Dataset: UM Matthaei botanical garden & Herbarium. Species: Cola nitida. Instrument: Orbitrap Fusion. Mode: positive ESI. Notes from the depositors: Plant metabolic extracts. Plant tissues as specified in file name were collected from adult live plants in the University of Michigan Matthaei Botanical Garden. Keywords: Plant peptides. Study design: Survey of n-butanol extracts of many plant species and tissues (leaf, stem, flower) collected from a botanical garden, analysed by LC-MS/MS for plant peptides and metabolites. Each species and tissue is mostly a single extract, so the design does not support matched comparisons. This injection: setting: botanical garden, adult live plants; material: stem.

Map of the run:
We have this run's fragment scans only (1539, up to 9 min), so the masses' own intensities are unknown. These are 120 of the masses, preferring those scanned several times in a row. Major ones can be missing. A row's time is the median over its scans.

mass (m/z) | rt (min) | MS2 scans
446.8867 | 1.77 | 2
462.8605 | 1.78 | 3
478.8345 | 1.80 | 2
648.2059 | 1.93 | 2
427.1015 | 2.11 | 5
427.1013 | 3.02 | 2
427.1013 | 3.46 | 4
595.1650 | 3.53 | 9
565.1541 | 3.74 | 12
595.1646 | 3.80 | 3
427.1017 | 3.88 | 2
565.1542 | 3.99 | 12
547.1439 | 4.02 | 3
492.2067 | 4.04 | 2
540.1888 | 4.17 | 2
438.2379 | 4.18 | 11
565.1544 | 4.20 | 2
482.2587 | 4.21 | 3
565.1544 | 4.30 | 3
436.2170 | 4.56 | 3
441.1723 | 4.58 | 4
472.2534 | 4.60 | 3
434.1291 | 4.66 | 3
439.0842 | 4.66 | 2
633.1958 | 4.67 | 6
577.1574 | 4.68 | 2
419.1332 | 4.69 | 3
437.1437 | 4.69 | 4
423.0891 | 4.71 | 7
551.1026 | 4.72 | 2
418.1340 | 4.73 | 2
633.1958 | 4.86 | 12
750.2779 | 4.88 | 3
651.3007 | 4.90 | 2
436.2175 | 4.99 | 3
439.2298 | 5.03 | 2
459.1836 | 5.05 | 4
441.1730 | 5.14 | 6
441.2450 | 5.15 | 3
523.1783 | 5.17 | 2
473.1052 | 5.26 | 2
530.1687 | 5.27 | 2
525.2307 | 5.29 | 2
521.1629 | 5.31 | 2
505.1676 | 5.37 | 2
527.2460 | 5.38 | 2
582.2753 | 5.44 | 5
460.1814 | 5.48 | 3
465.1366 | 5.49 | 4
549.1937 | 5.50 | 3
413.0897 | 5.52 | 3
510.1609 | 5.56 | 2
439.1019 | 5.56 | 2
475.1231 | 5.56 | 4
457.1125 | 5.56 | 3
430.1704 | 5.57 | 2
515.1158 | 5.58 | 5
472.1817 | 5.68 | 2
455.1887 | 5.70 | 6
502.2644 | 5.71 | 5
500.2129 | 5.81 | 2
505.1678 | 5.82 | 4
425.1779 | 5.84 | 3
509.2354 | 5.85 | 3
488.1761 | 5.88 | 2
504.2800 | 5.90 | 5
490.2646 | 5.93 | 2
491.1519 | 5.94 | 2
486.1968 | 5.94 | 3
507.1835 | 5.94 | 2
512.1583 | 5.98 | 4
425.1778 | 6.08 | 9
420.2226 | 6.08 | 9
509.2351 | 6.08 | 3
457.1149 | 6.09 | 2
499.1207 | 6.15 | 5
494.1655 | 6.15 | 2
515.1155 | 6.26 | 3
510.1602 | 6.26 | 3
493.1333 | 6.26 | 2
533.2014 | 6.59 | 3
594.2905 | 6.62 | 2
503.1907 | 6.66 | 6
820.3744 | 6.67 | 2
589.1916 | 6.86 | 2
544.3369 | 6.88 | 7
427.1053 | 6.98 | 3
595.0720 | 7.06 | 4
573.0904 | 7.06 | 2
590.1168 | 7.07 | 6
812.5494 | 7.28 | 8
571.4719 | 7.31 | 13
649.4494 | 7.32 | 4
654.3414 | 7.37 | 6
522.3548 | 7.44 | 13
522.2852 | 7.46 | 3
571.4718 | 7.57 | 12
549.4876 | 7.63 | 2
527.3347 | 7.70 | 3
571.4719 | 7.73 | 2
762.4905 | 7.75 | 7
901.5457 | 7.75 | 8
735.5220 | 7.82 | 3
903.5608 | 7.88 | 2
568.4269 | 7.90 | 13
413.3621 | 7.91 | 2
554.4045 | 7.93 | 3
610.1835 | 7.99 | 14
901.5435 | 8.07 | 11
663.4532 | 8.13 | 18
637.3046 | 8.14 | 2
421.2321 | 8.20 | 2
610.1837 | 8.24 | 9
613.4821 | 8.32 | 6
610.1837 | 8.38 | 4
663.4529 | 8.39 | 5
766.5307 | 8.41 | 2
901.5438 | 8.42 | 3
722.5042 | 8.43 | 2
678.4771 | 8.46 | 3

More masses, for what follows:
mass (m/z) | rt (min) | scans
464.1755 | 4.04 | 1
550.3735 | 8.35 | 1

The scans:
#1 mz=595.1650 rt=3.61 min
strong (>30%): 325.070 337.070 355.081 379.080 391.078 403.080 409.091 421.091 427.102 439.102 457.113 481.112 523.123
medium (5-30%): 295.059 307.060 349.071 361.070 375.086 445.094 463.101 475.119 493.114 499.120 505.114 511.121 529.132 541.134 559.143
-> Level 2: Vicenin 2 | C27H30O15 | [M+H]+ | O=c1cc(-c2ccc(O)cc2)oc2c(C3OC(CO)C(O)C(O)C3O)c(O)c(C3OC(CO)C(O)C(O)C3O)c(O)c12. Compound class: Flavonoids.
Annotated peaks: 295.059: C17H11O5+; 307.060: C18H11O5+; 325.070: C18H13O6+; 337.070: C19H13O6+; 355.081: C19H15O7+; 427.102: C22H19O9+ (C5H12O6 lost); 445.094: C25H17O8+; 457.113: C23H21O10+ (C4H10O5 lost); 463.101: C25H19O9+; 481.112: C25H21O10+; 493.114: C26H21O10+; 505.114: C27H21O10+; 511.121: C26H23O11+; 523.123: C27H23O11+; 541.134: C27H25O12+ (3 H2O lost); 559.143: C27H27O13+ (2 H2O lost)

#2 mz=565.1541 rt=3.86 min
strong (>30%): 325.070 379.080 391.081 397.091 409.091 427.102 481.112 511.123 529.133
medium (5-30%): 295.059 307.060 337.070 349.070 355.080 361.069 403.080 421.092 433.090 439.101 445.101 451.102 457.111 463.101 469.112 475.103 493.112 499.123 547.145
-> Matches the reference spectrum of Isoschaftoside. Formula C26H28O14, ion [M+H]+, structure c12oc(-c3ccc(O)cc3)cc(=O)c1c(O)c(C1OCC(O)C(O)C1O)c(O)c2C1OC(CO)C(O)C(O)C1O. Class: Phenylpropanoids and polyketides > Flavonoids.
Annotated peaks: 295.059: C17H11O5+; 307.060: C18H11O5+; 325.070: C18H13O6+; 337.070: C19H13O6+; 397.091: C21H17O8+ (C5H12O6 lost); 403.080: C23H15O7+; 421.092: C23H17O8+; 427.102: C22H19O9+ (C4H10O5 lost); 433.090: C24H17O8+; 439.101: C23H19O9+; 451.102: C24H19O9+; 463.101: C25H19O9+; 469.112: C24H21O10+; 475.103: C26H19O9+; 481.112: C25H21O10+; 493.112: C26H21O10+; 499.123: C25H23O11+; 511.123: C26H23O11+ (3 H2O lost); 529.133: C26H25O12+ (2 H2O lost)

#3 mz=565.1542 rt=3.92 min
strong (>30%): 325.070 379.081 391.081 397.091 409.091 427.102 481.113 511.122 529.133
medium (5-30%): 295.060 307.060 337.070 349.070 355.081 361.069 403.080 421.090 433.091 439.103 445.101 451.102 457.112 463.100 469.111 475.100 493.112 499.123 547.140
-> Neutral formula C26H28O14 ([M+H]+); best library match Isoschaftoside, SMILES O=c1cc(-c2ccc(O)cc2)oc2c(C3OC(CO)C(O)C(O)C3O)c(O)c(C3OCC(O)C(O)C3O)c(O)c12. The isomer Schaftoside (O=c1cc(-c2ccc(O)cc2)oc2c(C3OCC(O)C(O)C3O)c(O)c(C3OC(CO)C(O)C(O)C3O)c(O)c12) fits about as well. Compound class: Phenylpropanoids and polyketides / Flavonoids.
Annotated peaks: 295.060: C17H11O5+; 307.060: C18H11O5+; 325.070: C18H13O6+; 337.070: C19H13O6+; 355.081: C19H15O7+; 397.091: C21H17O8+ (C5H12O6 lost); 403.080: C23H15O7+; 421.090: C23H17O8+; 427.102: C22H19O9+ (C4H10O5 lost); 433.091: C24H17O8+; 439.103: C23H19O9+; 451.102: C24H19O9+; 457.112: C23H21O10+ (C3H8O4 lost); 469.111: C24H21O10+; 481.113: C25H21O10+; 493.112: C26H21O10+; 499.123: C25H23O11+; 511.122: C26H23O11+ (3 H2O lost); 529.133: C26H25O12+ (2 H2O lost)

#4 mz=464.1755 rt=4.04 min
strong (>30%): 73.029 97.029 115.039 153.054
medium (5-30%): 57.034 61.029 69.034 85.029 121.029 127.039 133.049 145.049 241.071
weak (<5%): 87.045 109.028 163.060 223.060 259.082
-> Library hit: Gaultherin; C19H26O12; [M+NH4]+; COC(=O)c1ccccc1OC1OC(COC2OCC(O)C(O)C2O)C(O)C(O)C1O. No standard was run, so an isomer is possible. Belongs to Organic oxygen compounds / Organooxygen compounds.
Annotated peaks: 57.034: C3H5O+; 61.029: C2H5O2+; 69.034: C4H5O+; 73.029: C3H5O2+; 85.029: C4H5O2+; 87.045: C4H7O2+; 97.029: C5H5O2+; 109.028: C6H5O2+; 115.039: C5H7O3+; 121.029: C7H5O2+; 127.039: C6H7O3+; 133.049: C5H9O4+; 145.049: C6H9O4+; 153.054: C8H9O3+; 163.060: C6H11O5+; 223.060: C11H11O5+; 241.071: C11H13O6+; 259.082: C11H15O7+

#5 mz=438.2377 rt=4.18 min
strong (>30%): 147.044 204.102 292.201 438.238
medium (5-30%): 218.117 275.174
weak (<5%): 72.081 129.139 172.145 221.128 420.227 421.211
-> [M+H]+ of C25H31N3O4. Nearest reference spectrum Dicoumaroyl Spermidine, O=C(C=Cc1ccc(O)cc1)NCCCCNCCCNC(=O)C=Cc1ccc(O)cc1; the fit is partial, so an isomer is as likely. (Benzene and substituted derivatives).
Annotated peaks: 72.081: C4H10N+; 129.139: C7H17N2+; 147.044: C9H7O2+; 172.145: C8H18N3O+; 204.102: C12H14NO2+; 221.128: C12H17N2O2+; 292.201: C16H26N3O2+ (C9H6O2 lost); 420.227: C25H30N3O3+ (H2O lost); 421.211: C25H29N2O4+ (NH3 lost); 438.238: C25H32N3O4+ precursor

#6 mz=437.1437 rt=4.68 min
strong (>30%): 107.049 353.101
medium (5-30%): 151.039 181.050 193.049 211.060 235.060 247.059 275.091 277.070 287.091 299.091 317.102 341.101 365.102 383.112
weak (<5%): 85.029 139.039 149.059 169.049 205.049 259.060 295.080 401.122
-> Likely Nothofagin, O=C(CCc1ccc(O)cc1)c1c(O)cc(O)c(C2OC(CO)C(O)C(O)C2O)c1O or a close isomer (C21H24O10, [M+H]+). Likely class: Linear 1,3-diarylpropanoids.
Annotated peaks: 107.049: C7H7O+; 149.059: C9H9O2+; 151.039: C8H7O3+; 181.050: C9H9O4+; 193.049: C10H9O4+; 211.060: C10H11O5+; 235.060: C12H11O5+; 247.059: C13H11O5+ (C8H14O5 lost); 259.060: C14H11O5+ (C7H14O5 lost); 275.091: C15H15O5+ (C6H10O5 lost); 277.070: C14H13O6+ (C7H12O4 lost); 287.091: C16H15O5+ (C5H10O5 lost); 299.091: C17H15O5+ (C4H10O5 lost); 317.102: C17H17O6+ (C4H8O4 lost); 341.101: C19H17O6+; 353.101: C20H17O6+; 365.102: C21H17O6+; 383.112: C21H19O7+ (3 H2O lost)
Structure candidates for C21H24O10 [M+H]+, most likely first: Nothofagin, O=C(CCc1ccc(O)cc1)c1c(O)cc(O)c(C2OC(CO)C(O)C(O)C2O)c1O, p=0.47; Phloridzin, O=C(CCc1ccc(O)cc1)c1c(O)cc(O)cc1OC1OC(CO)C(O)C(O)C1O, p=0.03; other, p=0.50

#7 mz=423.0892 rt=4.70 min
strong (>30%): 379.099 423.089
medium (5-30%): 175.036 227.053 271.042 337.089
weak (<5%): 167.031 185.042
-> Ion C17H20NaO11+, likely [M+Na]+ of C17H20O11; structure open. Likely class: Organooxygen compounds.
Annotated peaks: 175.036: C8H8NaO3+; 227.053: C8H12NaO6+ (C9H8O5 lost); 271.042: C9H12NaO8+ (C8H8O3 lost); 337.089: C14H18NaO8+ (C3H2O3 lost); 379.099: C16H20NaO9+ (CO2 lost); 423.089: C17H20NaO11+ precursor
Structure candidates for C17H20O11 [M+Na]+, most likely first: COC(=O)c1ccccc1OC1OC(COC(=O)CC(=O)O)C(O)C(O)C1O (in silico), p=0.21; other, p=0.79

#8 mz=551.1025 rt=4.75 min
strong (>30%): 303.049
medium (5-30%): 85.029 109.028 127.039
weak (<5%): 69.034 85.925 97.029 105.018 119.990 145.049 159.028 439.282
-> Putatively Quercetin 3-O-malonylglucoside (C24H22O15, [M+H]+): O=C(O)CC(=O)OCC1OC(Oc2c(-c3ccc(O)c(O)c3)oc3cc(O)cc(O)c3c2=O)C(O)C(O)C1O A positional isomer or stereoisomer could give the same spectrum. Class: Phenylpropanoids and polyketides > Flavonoids.
Annotated peaks: 69.034: C4H5O+; 85.029: C4H5O2+; 97.029: C5H5O2+; 105.018: C3H5O4+; 109.028: C6H5O2+; 127.039: C6H7O3+; 145.049: C6H9O4+; 159.028: C6H7O5+; 303.049: C15H11O7+

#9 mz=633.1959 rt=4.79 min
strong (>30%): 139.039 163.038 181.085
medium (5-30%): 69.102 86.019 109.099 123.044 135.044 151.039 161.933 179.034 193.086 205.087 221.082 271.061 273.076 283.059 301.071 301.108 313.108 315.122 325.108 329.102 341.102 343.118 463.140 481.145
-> Ion C34H33O12+, likely [M+H]+ of C34H32O12; structure open.
Annotated peaks: 123.044: C7H7O2+; 135.044: C8H7O2+; 139.039: C7H7O3+; 151.039: C8H7O3+; 163.038: C9H7O3+; 179.034: C9H7O4+; 181.085: C10H13O3+; 193.086: C11H13O3+; 205.087: C12H13O3+; 221.082: C12H13O4+; 271.061: C15H11O5+; 273.076: C15H13O5+; 283.059: C16H11O5+; 301.071: C16H13O6+; 301.108: C17H17O5+; 313.108: C18H17O5+; 315.122: C18H19O5+; 325.108: C19H17O5+; 329.102: C18H17O6+; 341.102: C19H17O6+; 343.118: C19H19O6+; 463.140: C26H23O8+ (C8H10O4 lost); 481.145: C33H21O4+

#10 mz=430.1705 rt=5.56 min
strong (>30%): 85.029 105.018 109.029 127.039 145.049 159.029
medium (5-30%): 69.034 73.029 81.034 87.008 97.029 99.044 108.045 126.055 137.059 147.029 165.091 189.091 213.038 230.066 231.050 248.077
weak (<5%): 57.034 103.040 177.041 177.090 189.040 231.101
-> [M+NH4]+ of C19H24O10; a weak lead is C=CCc1ccc(OC2OC(COC(=O)CC(=O)O)C(O)C(O)C2O)c(OC)c1 or something close to it.
Annotated peaks: 69.034: C4H5O+; 73.029: C3H5O2+; 81.034: C5H5O+; 85.029: C4H5O2+; 87.008: C3H3O3+; 97.029: C5H5O2+; 99.044: C5H7O2+; 105.018: C3H5O4+; 109.029: C6H5O2+; 127.039: C6H7O3+; 137.059: C8H9O2+; 145.049: C6H9O4+; 147.029: C5H7O5+; 159.029: C6H7O5+; 165.091: C10H13O2+; 189.091: C12H13O2+; 230.066: C9H12NO6+; 231.050: C9H11O7+ (C10H17NO3 lost); 231.101: C14H15O3+ (C5H13NO7 lost); 248.077: C9H14NO7+ (C10H14O3 lost)
Structure candidates for C19H24O10 [M+NH4]+, most likely first: C=CCc1ccc(OC2OC(COC(=O)CC(=O)O)C(O)C(O)C2O)c(OC)c1, p=0.26; other, p=0.74

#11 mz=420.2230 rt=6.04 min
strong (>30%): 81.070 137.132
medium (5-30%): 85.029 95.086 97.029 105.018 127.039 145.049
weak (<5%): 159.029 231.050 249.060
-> Ion C19H34NO9+, likely [M+NH4]+ of C19H30O9; structure open.
Annotated peaks: 81.070: C6H9+; 85.029: C4H5O2+; 95.086: C7H11+; 97.029: C5H5O2+; 105.018: C3H5O4+; 127.039: C6H7O3+; 137.132: C10H17+; 145.049: C6H9O4+; 231.050: C9H11O7+ (C10H23NO2 lost)
Structure candidates for C19H30O9 [M+NH4]+, most likely first: C=CC(C)(CCC=C(C)C)OC1OC(COC(=O)CC(=O)O)C(O)C(O)C1O, p=0.44; CC(C)=CCCC(C)=CCOC1OC(COC(=O)CC(=O)O)C(O)C(O)C1O, p=0.33; other, p=0.23

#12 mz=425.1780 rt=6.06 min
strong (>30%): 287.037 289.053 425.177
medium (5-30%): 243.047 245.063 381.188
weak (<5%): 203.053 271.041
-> Comes out with scan 11, and the two masses fit one molecule, C19H30O9, as [M+NH4]+ there and [M+Na]+ here. The ion is then C19H30NaO9+.
Annotated peaks: 243.047: C8H12NaO7+ (C11H18O2 lost); 245.063: C8H14NaO7+ (C11H16O2 lost); 287.037: C9H12NaO9+ (C10H18 lost); 289.053: C9H14NaO9+ (C10H16 lost); 381.188: C18H30NaO7+ (CO2 lost); 425.177: C19H30NaO9+ precursor
Structure candidates for C19H30O9 [M+Na]+, most likely first: C=CC(C)(CCC=C(C)C)OC1OC(COC(=O)CC(=O)O)C(O)C(O)C1O, p=0.49; CC(C)=CCCC(C)=CCOC1OC(COC(=O)CC(=O)O)C(O)C(O)C1O, p=0.18; other, p=0.33

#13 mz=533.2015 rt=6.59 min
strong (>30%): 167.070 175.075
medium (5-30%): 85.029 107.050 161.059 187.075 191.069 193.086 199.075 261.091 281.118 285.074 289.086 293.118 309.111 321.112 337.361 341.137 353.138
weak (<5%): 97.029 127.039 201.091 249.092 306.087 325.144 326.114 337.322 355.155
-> [M+H-H2O]+ of C27H34O12; a weak lead is COc1cc(C2Oc3c(OC)cc(C=CCO)cc3C2COC2OC(CO)C(O)C(O)C2O)cc(OC)c1O or something close to it. Likely class: 2-arylbenzofuran flavonoids.
Annotated peaks: 85.029: C4H5O2+; 97.029: C5H5O2+; 107.050: C7H7O+; 161.059: C10H9O2+; 167.070: C9H11O3+; 175.075: C11H11O2+; 187.075: C12H11O2+; 191.069: C11H11O3+; 193.086: C11H13O3+; 199.075: C13H11O2+; 201.091: C13H13O2+; 261.091: C18H13O2+; 281.118: C18H17O3+; 289.086: C19H13O3+; 293.118: C19H17O3+; 309.111: C19H17O4+; 321.112: C20H17O4+; 325.144: C20H21O4+; 341.137: C20H21O5+ (C7H12O6 lost); 353.138: C21H21O5+ (C6H12O6 lost)

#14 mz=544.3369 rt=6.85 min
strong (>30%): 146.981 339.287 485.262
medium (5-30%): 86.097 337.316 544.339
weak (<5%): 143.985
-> Ion C26H52NNaO7P+, likely [M+Na]+ of C26H52NO7P; structure open. Likely class: Glycerophospholipids.
Annotated peaks: 86.097: C5H12N+; 143.985: C4H3NO3P+; 146.981: C2H5NaO4P+; 339.287: C19H40NaO3+; 485.262: C23H43NaO7P+ (C3H9N lost); 544.339: C26H52NNaO7P+ precursor

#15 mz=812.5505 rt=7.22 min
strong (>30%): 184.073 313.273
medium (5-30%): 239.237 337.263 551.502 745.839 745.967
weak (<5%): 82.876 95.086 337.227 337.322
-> The fragments point to sulfoquinovosyldiacylglycerol: SQDG 16:0_16:0, C41H78O12S, [M+NH4]+.
Annotated peaks: 95.086: C7H11+; 239.237: C16H31O+; 313.273: C19H37O3+; 337.263: C20H35NO3+•; 551.502: C35H67O4+

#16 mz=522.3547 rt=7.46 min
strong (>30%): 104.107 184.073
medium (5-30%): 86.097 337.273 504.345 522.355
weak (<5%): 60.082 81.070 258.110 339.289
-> Lipid: LPC 18:1 (C26H52NO7P, [M+H]+).
Annotated peaks: 86.097: C5H12N+; 104.107: C5H14NO+; 184.073: C5H15NO4P+; 337.273: C21H37O3+; 504.345: C26H51NO6P+ (H2O lost); 522.355: C26H53NO7P+ precursor

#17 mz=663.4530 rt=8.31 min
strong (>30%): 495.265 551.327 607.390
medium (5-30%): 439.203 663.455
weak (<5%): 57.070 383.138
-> [M+H]+ of Tris(2,4-di-tert-butylphenyl)phosphate (C42H63O4P); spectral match. CC(C)(C)c1ccc(OP(=O)(Oc2ccc(C(C)(C)C)cc2C(C)(C)C)Oc2ccc(C(C)(C)C)cc2C(C)(C)C)c(C(C)(C)C)c1. Belongs to Organic phosphoric acids and derivatives.
Annotated peaks: 439.203: C26H32O4P+; 495.265: C30H40O4P+ (C12H24 lost); 551.327: C34H48O4P+ (C8H16 lost); 607.390: C38H56O4P+ (C4H8 lost); 663.455: C42H64O4P+ precursor

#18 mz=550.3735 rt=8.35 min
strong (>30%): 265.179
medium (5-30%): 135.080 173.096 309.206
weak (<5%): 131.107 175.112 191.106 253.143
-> [M+NH4]+ of C31H48O7; best candidate, uncertain: CCCCOCCOCC(O)COc1ccc(C(C)(C)c2ccc(OCC(O)COCCCC)cc2)cc1. Likely class: Benzene and substituted derivatives.
Annotated peaks: 135.080: C9H11O+; 173.096: C12H13O+; 253.143: C14H21O4+; 265.179: C16H25O3+; 309.206: C18H29O4+
Structure candidates for C31H48O7 [M+NH4]+, most likely first: CCCCOCCOCC(O)COc1ccc(C(C)(C)c2ccc(OCC(O)COCCCC)cc2)cc1, p=0.65; CC(C)COCCOCC(O)COc1ccc(C(C)(C)c2ccc(OCC(O)COCC(C)C)cc2)cc1 (in silico), p=0.03; other, p=0.32

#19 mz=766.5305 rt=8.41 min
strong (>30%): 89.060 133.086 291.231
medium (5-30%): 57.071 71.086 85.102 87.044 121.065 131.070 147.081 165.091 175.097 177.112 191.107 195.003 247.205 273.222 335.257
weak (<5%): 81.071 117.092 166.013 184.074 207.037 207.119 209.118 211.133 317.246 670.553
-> [M+NH4]+ of C39H72O13; a weak lead is CCCCCCCCCc1ccc(OCCOCCOCCOCCOCCOCCOCCOCCOCCOCCOCCOCCO)cc1 or something close to it. Likely class: Phenol ethers.
Annotated peaks: 57.071: C4H9+; 71.086: C5H11+; 85.102: C6H13+; 87.044: C4H7O2+; 89.060: C4H9O2+; 121.065: C8H9O+; 131.070: C6H11O3+; 133.086: C6H13O3+; 147.081: C10H11O+; 165.091: C10H13O2+; 175.097: C8H15O4+; 177.112: C8H17O4+; 191.107: C12H15O2+; 247.205: C17H27O+; 273.222: C19H29O+; 291.231: C19H31O2+; 335.257: C21H35O3+
Structure candidates for C39H72O13 [M+NH4]+, most likely first: CCCCCCCCCc1ccc(OCCOCCOCCOCCOCCOCCOCCOCCOCCOCCOCCOCCO)cc1, p=0.34; CCCCCCC(C)(C)c1ccc(OCCOCCOCCOCCOCCOCCOCCOCCOCCOCCOCCOCCO)cc1, p=0.10; CCC(C)CCC(CC)c1ccc(OCCOCCOCCOCCOCCOCCOCCOCCOCCOCCOCCOCCO)cc1, p=0.06; CCCCC(CCCC)c1ccc(OCCOCCOCCOCCOCCOCCOCCOCCOCCOCCOCCOCCO)cc1, p=0.03; other, p=0.47

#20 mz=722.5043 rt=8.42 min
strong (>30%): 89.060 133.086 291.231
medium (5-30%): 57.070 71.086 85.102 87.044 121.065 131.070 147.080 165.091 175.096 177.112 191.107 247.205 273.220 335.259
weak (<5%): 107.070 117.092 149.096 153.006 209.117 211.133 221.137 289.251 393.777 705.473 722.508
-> [M+NH4]+ of C37H68O12; a weak lead is CCCCCCCCCc1ccc(OCCOCCOCCOCCOCCOCCOCCOCCOCCOCCOCCO)cc1 or something close to it. Likely class: Phenol ethers.
Annotated peaks: 57.070: C4H9+; 71.086: C5H11+; 85.102: C6H13+; 87.044: C4H7O2+; 89.060: C4H9O2+; 121.065: C8H9O+; 131.070: C6H11O3+; 133.086: C6H13O3+; 147.080: C10H11O+; 165.091: C10H13O2+; 175.096: C8H15O4+; 177.112: C8H17O4+; 191.107: C12H15O2+; 247.205: C17H27O+; 273.220: C19H29O+; 289.251: C20H33O+; 291.231: C19H31O2+; 335.259: C21H35O3+; 722.508: C37H72NO12+ precursor
Structure candidates for C37H68O12 [M+NH4]+, most likely first: CCCCCCCCCc1ccc(OCCOCCOCCOCCOCCOCCOCCOCCOCCOCCOCCO)cc1, p=0.37; CCCCCCC(C)(C)c1ccc(OCCOCCOCCOCCOCCOCCOCCOCCOCCOCCOCCO)cc1, p=0.11; CCC(C)CCC(CC)c1ccc(OCCOCCOCCOCCOCCOCCOCCOCCOCCOCCOCCO)cc1, p=0.06; other, p=0.46

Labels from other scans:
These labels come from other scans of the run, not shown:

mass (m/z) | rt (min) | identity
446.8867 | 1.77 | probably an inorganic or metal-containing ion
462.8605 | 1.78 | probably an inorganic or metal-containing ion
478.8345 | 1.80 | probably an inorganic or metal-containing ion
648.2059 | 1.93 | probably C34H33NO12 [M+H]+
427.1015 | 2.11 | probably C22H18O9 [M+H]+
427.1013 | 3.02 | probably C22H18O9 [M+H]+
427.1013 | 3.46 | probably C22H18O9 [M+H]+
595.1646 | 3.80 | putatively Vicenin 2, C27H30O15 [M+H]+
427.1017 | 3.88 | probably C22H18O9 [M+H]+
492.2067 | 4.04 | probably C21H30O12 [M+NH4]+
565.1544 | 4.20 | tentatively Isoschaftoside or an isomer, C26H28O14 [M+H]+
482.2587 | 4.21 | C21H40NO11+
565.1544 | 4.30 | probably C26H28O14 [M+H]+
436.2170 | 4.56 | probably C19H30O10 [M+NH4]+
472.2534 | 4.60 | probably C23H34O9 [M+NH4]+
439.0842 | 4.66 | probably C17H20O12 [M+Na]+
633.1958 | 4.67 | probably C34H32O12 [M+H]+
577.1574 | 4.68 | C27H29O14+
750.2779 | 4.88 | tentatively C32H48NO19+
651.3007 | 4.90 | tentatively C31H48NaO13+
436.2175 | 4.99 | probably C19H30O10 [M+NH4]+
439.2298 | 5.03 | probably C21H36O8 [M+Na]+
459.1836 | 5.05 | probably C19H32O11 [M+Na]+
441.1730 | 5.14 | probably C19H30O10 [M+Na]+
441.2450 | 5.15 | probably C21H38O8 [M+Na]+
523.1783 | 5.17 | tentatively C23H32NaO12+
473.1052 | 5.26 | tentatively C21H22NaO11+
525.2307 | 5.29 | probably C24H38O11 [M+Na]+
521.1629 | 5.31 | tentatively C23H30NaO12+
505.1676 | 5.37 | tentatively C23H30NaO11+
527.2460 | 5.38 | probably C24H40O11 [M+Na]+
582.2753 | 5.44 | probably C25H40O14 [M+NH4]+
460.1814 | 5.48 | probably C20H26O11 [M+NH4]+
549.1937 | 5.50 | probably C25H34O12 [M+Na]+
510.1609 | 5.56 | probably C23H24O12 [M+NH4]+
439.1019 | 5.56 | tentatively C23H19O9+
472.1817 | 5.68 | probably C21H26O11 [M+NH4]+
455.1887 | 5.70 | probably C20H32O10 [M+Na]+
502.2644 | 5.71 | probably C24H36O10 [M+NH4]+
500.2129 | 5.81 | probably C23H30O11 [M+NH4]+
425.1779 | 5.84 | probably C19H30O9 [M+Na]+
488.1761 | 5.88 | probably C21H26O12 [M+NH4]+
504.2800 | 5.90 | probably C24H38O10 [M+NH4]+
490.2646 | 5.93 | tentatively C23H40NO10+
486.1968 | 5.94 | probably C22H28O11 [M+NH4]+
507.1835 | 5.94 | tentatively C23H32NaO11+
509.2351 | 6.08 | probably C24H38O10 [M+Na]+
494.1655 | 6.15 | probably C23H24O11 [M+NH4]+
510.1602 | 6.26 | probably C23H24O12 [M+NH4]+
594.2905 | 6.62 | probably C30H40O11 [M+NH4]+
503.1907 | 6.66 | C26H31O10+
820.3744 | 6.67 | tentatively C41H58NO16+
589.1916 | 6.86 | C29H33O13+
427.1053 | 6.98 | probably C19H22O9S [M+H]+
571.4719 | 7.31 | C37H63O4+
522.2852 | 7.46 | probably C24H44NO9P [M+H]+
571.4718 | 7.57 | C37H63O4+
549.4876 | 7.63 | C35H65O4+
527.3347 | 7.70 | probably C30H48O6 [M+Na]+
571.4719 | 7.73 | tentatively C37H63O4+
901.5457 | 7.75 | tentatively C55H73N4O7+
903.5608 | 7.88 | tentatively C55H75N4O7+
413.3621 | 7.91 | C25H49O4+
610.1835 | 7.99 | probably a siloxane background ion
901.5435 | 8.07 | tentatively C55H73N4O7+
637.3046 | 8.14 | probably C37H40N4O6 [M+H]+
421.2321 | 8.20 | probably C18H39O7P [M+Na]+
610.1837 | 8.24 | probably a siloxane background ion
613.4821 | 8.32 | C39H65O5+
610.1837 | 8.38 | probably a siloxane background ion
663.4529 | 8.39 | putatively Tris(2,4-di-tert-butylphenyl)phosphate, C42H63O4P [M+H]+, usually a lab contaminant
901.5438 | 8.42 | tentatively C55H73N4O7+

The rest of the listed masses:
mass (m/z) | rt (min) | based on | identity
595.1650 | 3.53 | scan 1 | putatively Vicenin 2, C27H30O15 [M+H]+
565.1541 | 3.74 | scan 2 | putatively Isoschaftoside, C26H28O14 [M+H]+
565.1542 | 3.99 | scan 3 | putatively Isoschaftoside or an isomer, C26H28O14 [M+H]+
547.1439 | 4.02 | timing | probably [M+H-H2O]+ of the molecule that gives 565.1542 (putatively Isoschaftoside or an isomer)
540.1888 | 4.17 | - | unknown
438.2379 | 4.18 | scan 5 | tentatively Dicoumaroyl Spermidine or an isomer, C25H31N3O4 [M+H]+
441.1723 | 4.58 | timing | probably [M+Na]+ of the molecule that gives 436.2170 (C19H30O10)
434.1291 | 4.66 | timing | probably [M+NH4]+ of the molecule that gives 439.0842 (C17H20O12)
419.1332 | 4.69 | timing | probably [M+H-H2O]+ of the molecule that gives 437.1437 (likely Nothofagin or an isomer)
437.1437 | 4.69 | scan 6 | likely Nothofagin or an isomer, C21H24O10 [M+H]+
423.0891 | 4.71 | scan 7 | probably C17H20O11 [M+Na]+
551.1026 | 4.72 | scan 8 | putatively Quercetin 3-O-malonylglucoside or an isomer, C24H22O15 [M+H]+
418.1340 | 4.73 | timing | probably [M+NH4]+ of the molecule that gives 423.0891 (C17H20O11)
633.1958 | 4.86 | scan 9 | probably C34H32O12 [M+H]+
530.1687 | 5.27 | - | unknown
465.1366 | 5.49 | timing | probably [M+Na]+ of the molecule that gives 460.1814 (C20H26O11)
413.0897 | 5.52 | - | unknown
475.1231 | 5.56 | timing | probably [M+H-H2O]+ of the molecule that gives 510.1609 (C23H24O12)
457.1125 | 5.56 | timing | probably [M+H-2H2O]+ of the molecule that gives 510.1609 (C23H24O12)
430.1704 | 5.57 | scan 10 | tentatively C=CCc1ccc(OC2OC(COC(=O)CC(=O)O)C(O)C(O)C2O)c(OC)c1 or an isomer, C19H24O10 [M+NH4]+
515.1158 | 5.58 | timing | probably [M+Na]+ of the molecule that gives 510.1609 (C23H24O12)
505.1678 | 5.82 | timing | probably [M+Na]+ of the molecule that gives 500.2129 (C23H30O11)
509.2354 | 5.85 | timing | probably [M+Na]+ of the molecule that gives 504.2800 (C24H38O10)
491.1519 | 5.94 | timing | probably [M+Na]+ of the molecule that gives 486.1968 (C22H28O11)
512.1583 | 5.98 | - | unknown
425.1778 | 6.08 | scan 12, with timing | probably [M+Na]+ of the molecule that gives 420.2226 (C19H30O9)
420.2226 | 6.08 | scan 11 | probably C19H30O9 [M+NH4]+
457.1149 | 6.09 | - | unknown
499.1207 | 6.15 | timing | probably [M+Na]+ of the molecule that gives 494.1655 (C23H24O11)
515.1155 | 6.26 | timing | probably [M+Na]+ of the molecule that gives 510.1602 (C23H24O12)
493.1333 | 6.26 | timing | probably [M+H]+ of the molecule that gives 510.1602 (C23H24O12)
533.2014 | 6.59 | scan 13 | tentatively COc1cc(C2Oc3c(OC)cc(C=CCO)cc3C2COC2OC(CO)C(O)C(O)C2O)cc(OC)c1O or an isomer, C27H34O12 [M+H-H2O]+
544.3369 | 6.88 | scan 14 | probably C26H52NO7P [M+Na]+
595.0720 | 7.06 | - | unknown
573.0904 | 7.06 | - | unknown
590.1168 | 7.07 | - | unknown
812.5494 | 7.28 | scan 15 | SQDG 16:0_16:0, C41H78O12S [M+NH4]+
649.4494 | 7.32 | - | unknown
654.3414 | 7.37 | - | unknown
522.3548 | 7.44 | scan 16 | LPC 18:1, C26H52NO7P [M+H]+
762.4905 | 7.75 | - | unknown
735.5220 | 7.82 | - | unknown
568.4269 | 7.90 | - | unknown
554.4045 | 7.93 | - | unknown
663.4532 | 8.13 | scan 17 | putatively Tris(2,4-di-tert-butylphenyl)phosphate, C42H63O4P [M+H]+, usually a lab contaminant
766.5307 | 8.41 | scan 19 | tentatively CCCCCCCCCc1ccc(OCCOCCOCCOCCOCCOCCOCCOCCOCCOCCOCCOCCO)cc1 or an isomer, C39H72O13 [M+NH4]+, usually a lab contaminant
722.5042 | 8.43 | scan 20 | tentatively CCCCCCCCCc1ccc(OCCOCCOCCOCCOCCOCCOCCOCCOCCOCCOCCO)cc1 or an isomer, C37H68O12 [M+NH4]+, usually a lab contaminant
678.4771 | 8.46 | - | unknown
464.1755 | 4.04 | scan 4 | putatively Gaultherin or an isomer, C19H26O12 [M+NH4]+
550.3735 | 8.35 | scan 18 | tentatively CCCCOCCOCC(O)COc1ccc(C(C)(C)c2ccc(OCC(O)COCCCC)cc2)cc1, C31H48O7 [M+NH4]+, usually a lab contaminant

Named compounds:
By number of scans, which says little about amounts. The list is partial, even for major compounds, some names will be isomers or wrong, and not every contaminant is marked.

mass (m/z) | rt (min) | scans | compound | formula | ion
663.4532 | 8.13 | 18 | putatively Tris(2,4-di-tert-butylphenyl)phosphate, usually a lab contaminant | C42H63O4P | [M+H]+
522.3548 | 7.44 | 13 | LPC 18:1 | C26H52NO7P | [M+H]+
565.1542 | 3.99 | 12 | putatively Isoschaftoside or an isomer | C26H28O14 | [M+H]+
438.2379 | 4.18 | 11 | tentatively Dicoumaroyl Spermidine or an isomer | C25H31N3O4 | [M+H]+
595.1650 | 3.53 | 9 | putatively Vicenin 2 | C27H30O15 | [M+H]+
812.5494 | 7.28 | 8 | SQDG 16:0_16:0 | C41H78O12S | [M+NH4]+
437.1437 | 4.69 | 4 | likely Nothofagin or an isomer | C21H24O10 | [M+H]+
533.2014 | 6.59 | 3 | tentatively COc1cc(C2Oc3c(OC)cc(C=CCO)cc3C2COC2OC(CO)C(O)C(O)C2O)cc(OC)c1O or an isomer | C27H34O12 | [M+H-H2O]+
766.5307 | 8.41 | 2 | tentatively CCCCCCCCCc1ccc(OCCOCCOCCOCCOCCOCCOCCOCCOCCOCCOCCOCCO)cc1 or an isomer, usually a lab contaminant | C39H72O13 | [M+NH4]+
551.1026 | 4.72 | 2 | putatively Quercetin 3-O-malonylglucoside or an isomer | C24H22O15 | [M+H]+
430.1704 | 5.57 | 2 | tentatively C=CCc1ccc(OC2OC(COC(=O)CC(=O)O)C(O)C(O)C2O)c(OC)c1 or an isomer | C19H24O10 | [M+NH4]+
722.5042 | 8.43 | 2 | tentatively CCCCCCCCCc1ccc(OCCOCCOCCOCCOCCOCCOCCOCCOCCOCCOCCO)cc1 or an isomer, usually a lab contaminant | C37H68O12 | [M+NH4]+
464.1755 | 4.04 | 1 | putatively Gaultherin or an isomer | C19H26O12 | [M+NH4]+
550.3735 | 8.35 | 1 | tentatively CCCCOCCOCC(O)COc1ccc(C(C)(C)c2ccc(OCC(O)COCCCC)cc2)cc1, usually a lab contaminant | C31H48O7 | [M+NH4]+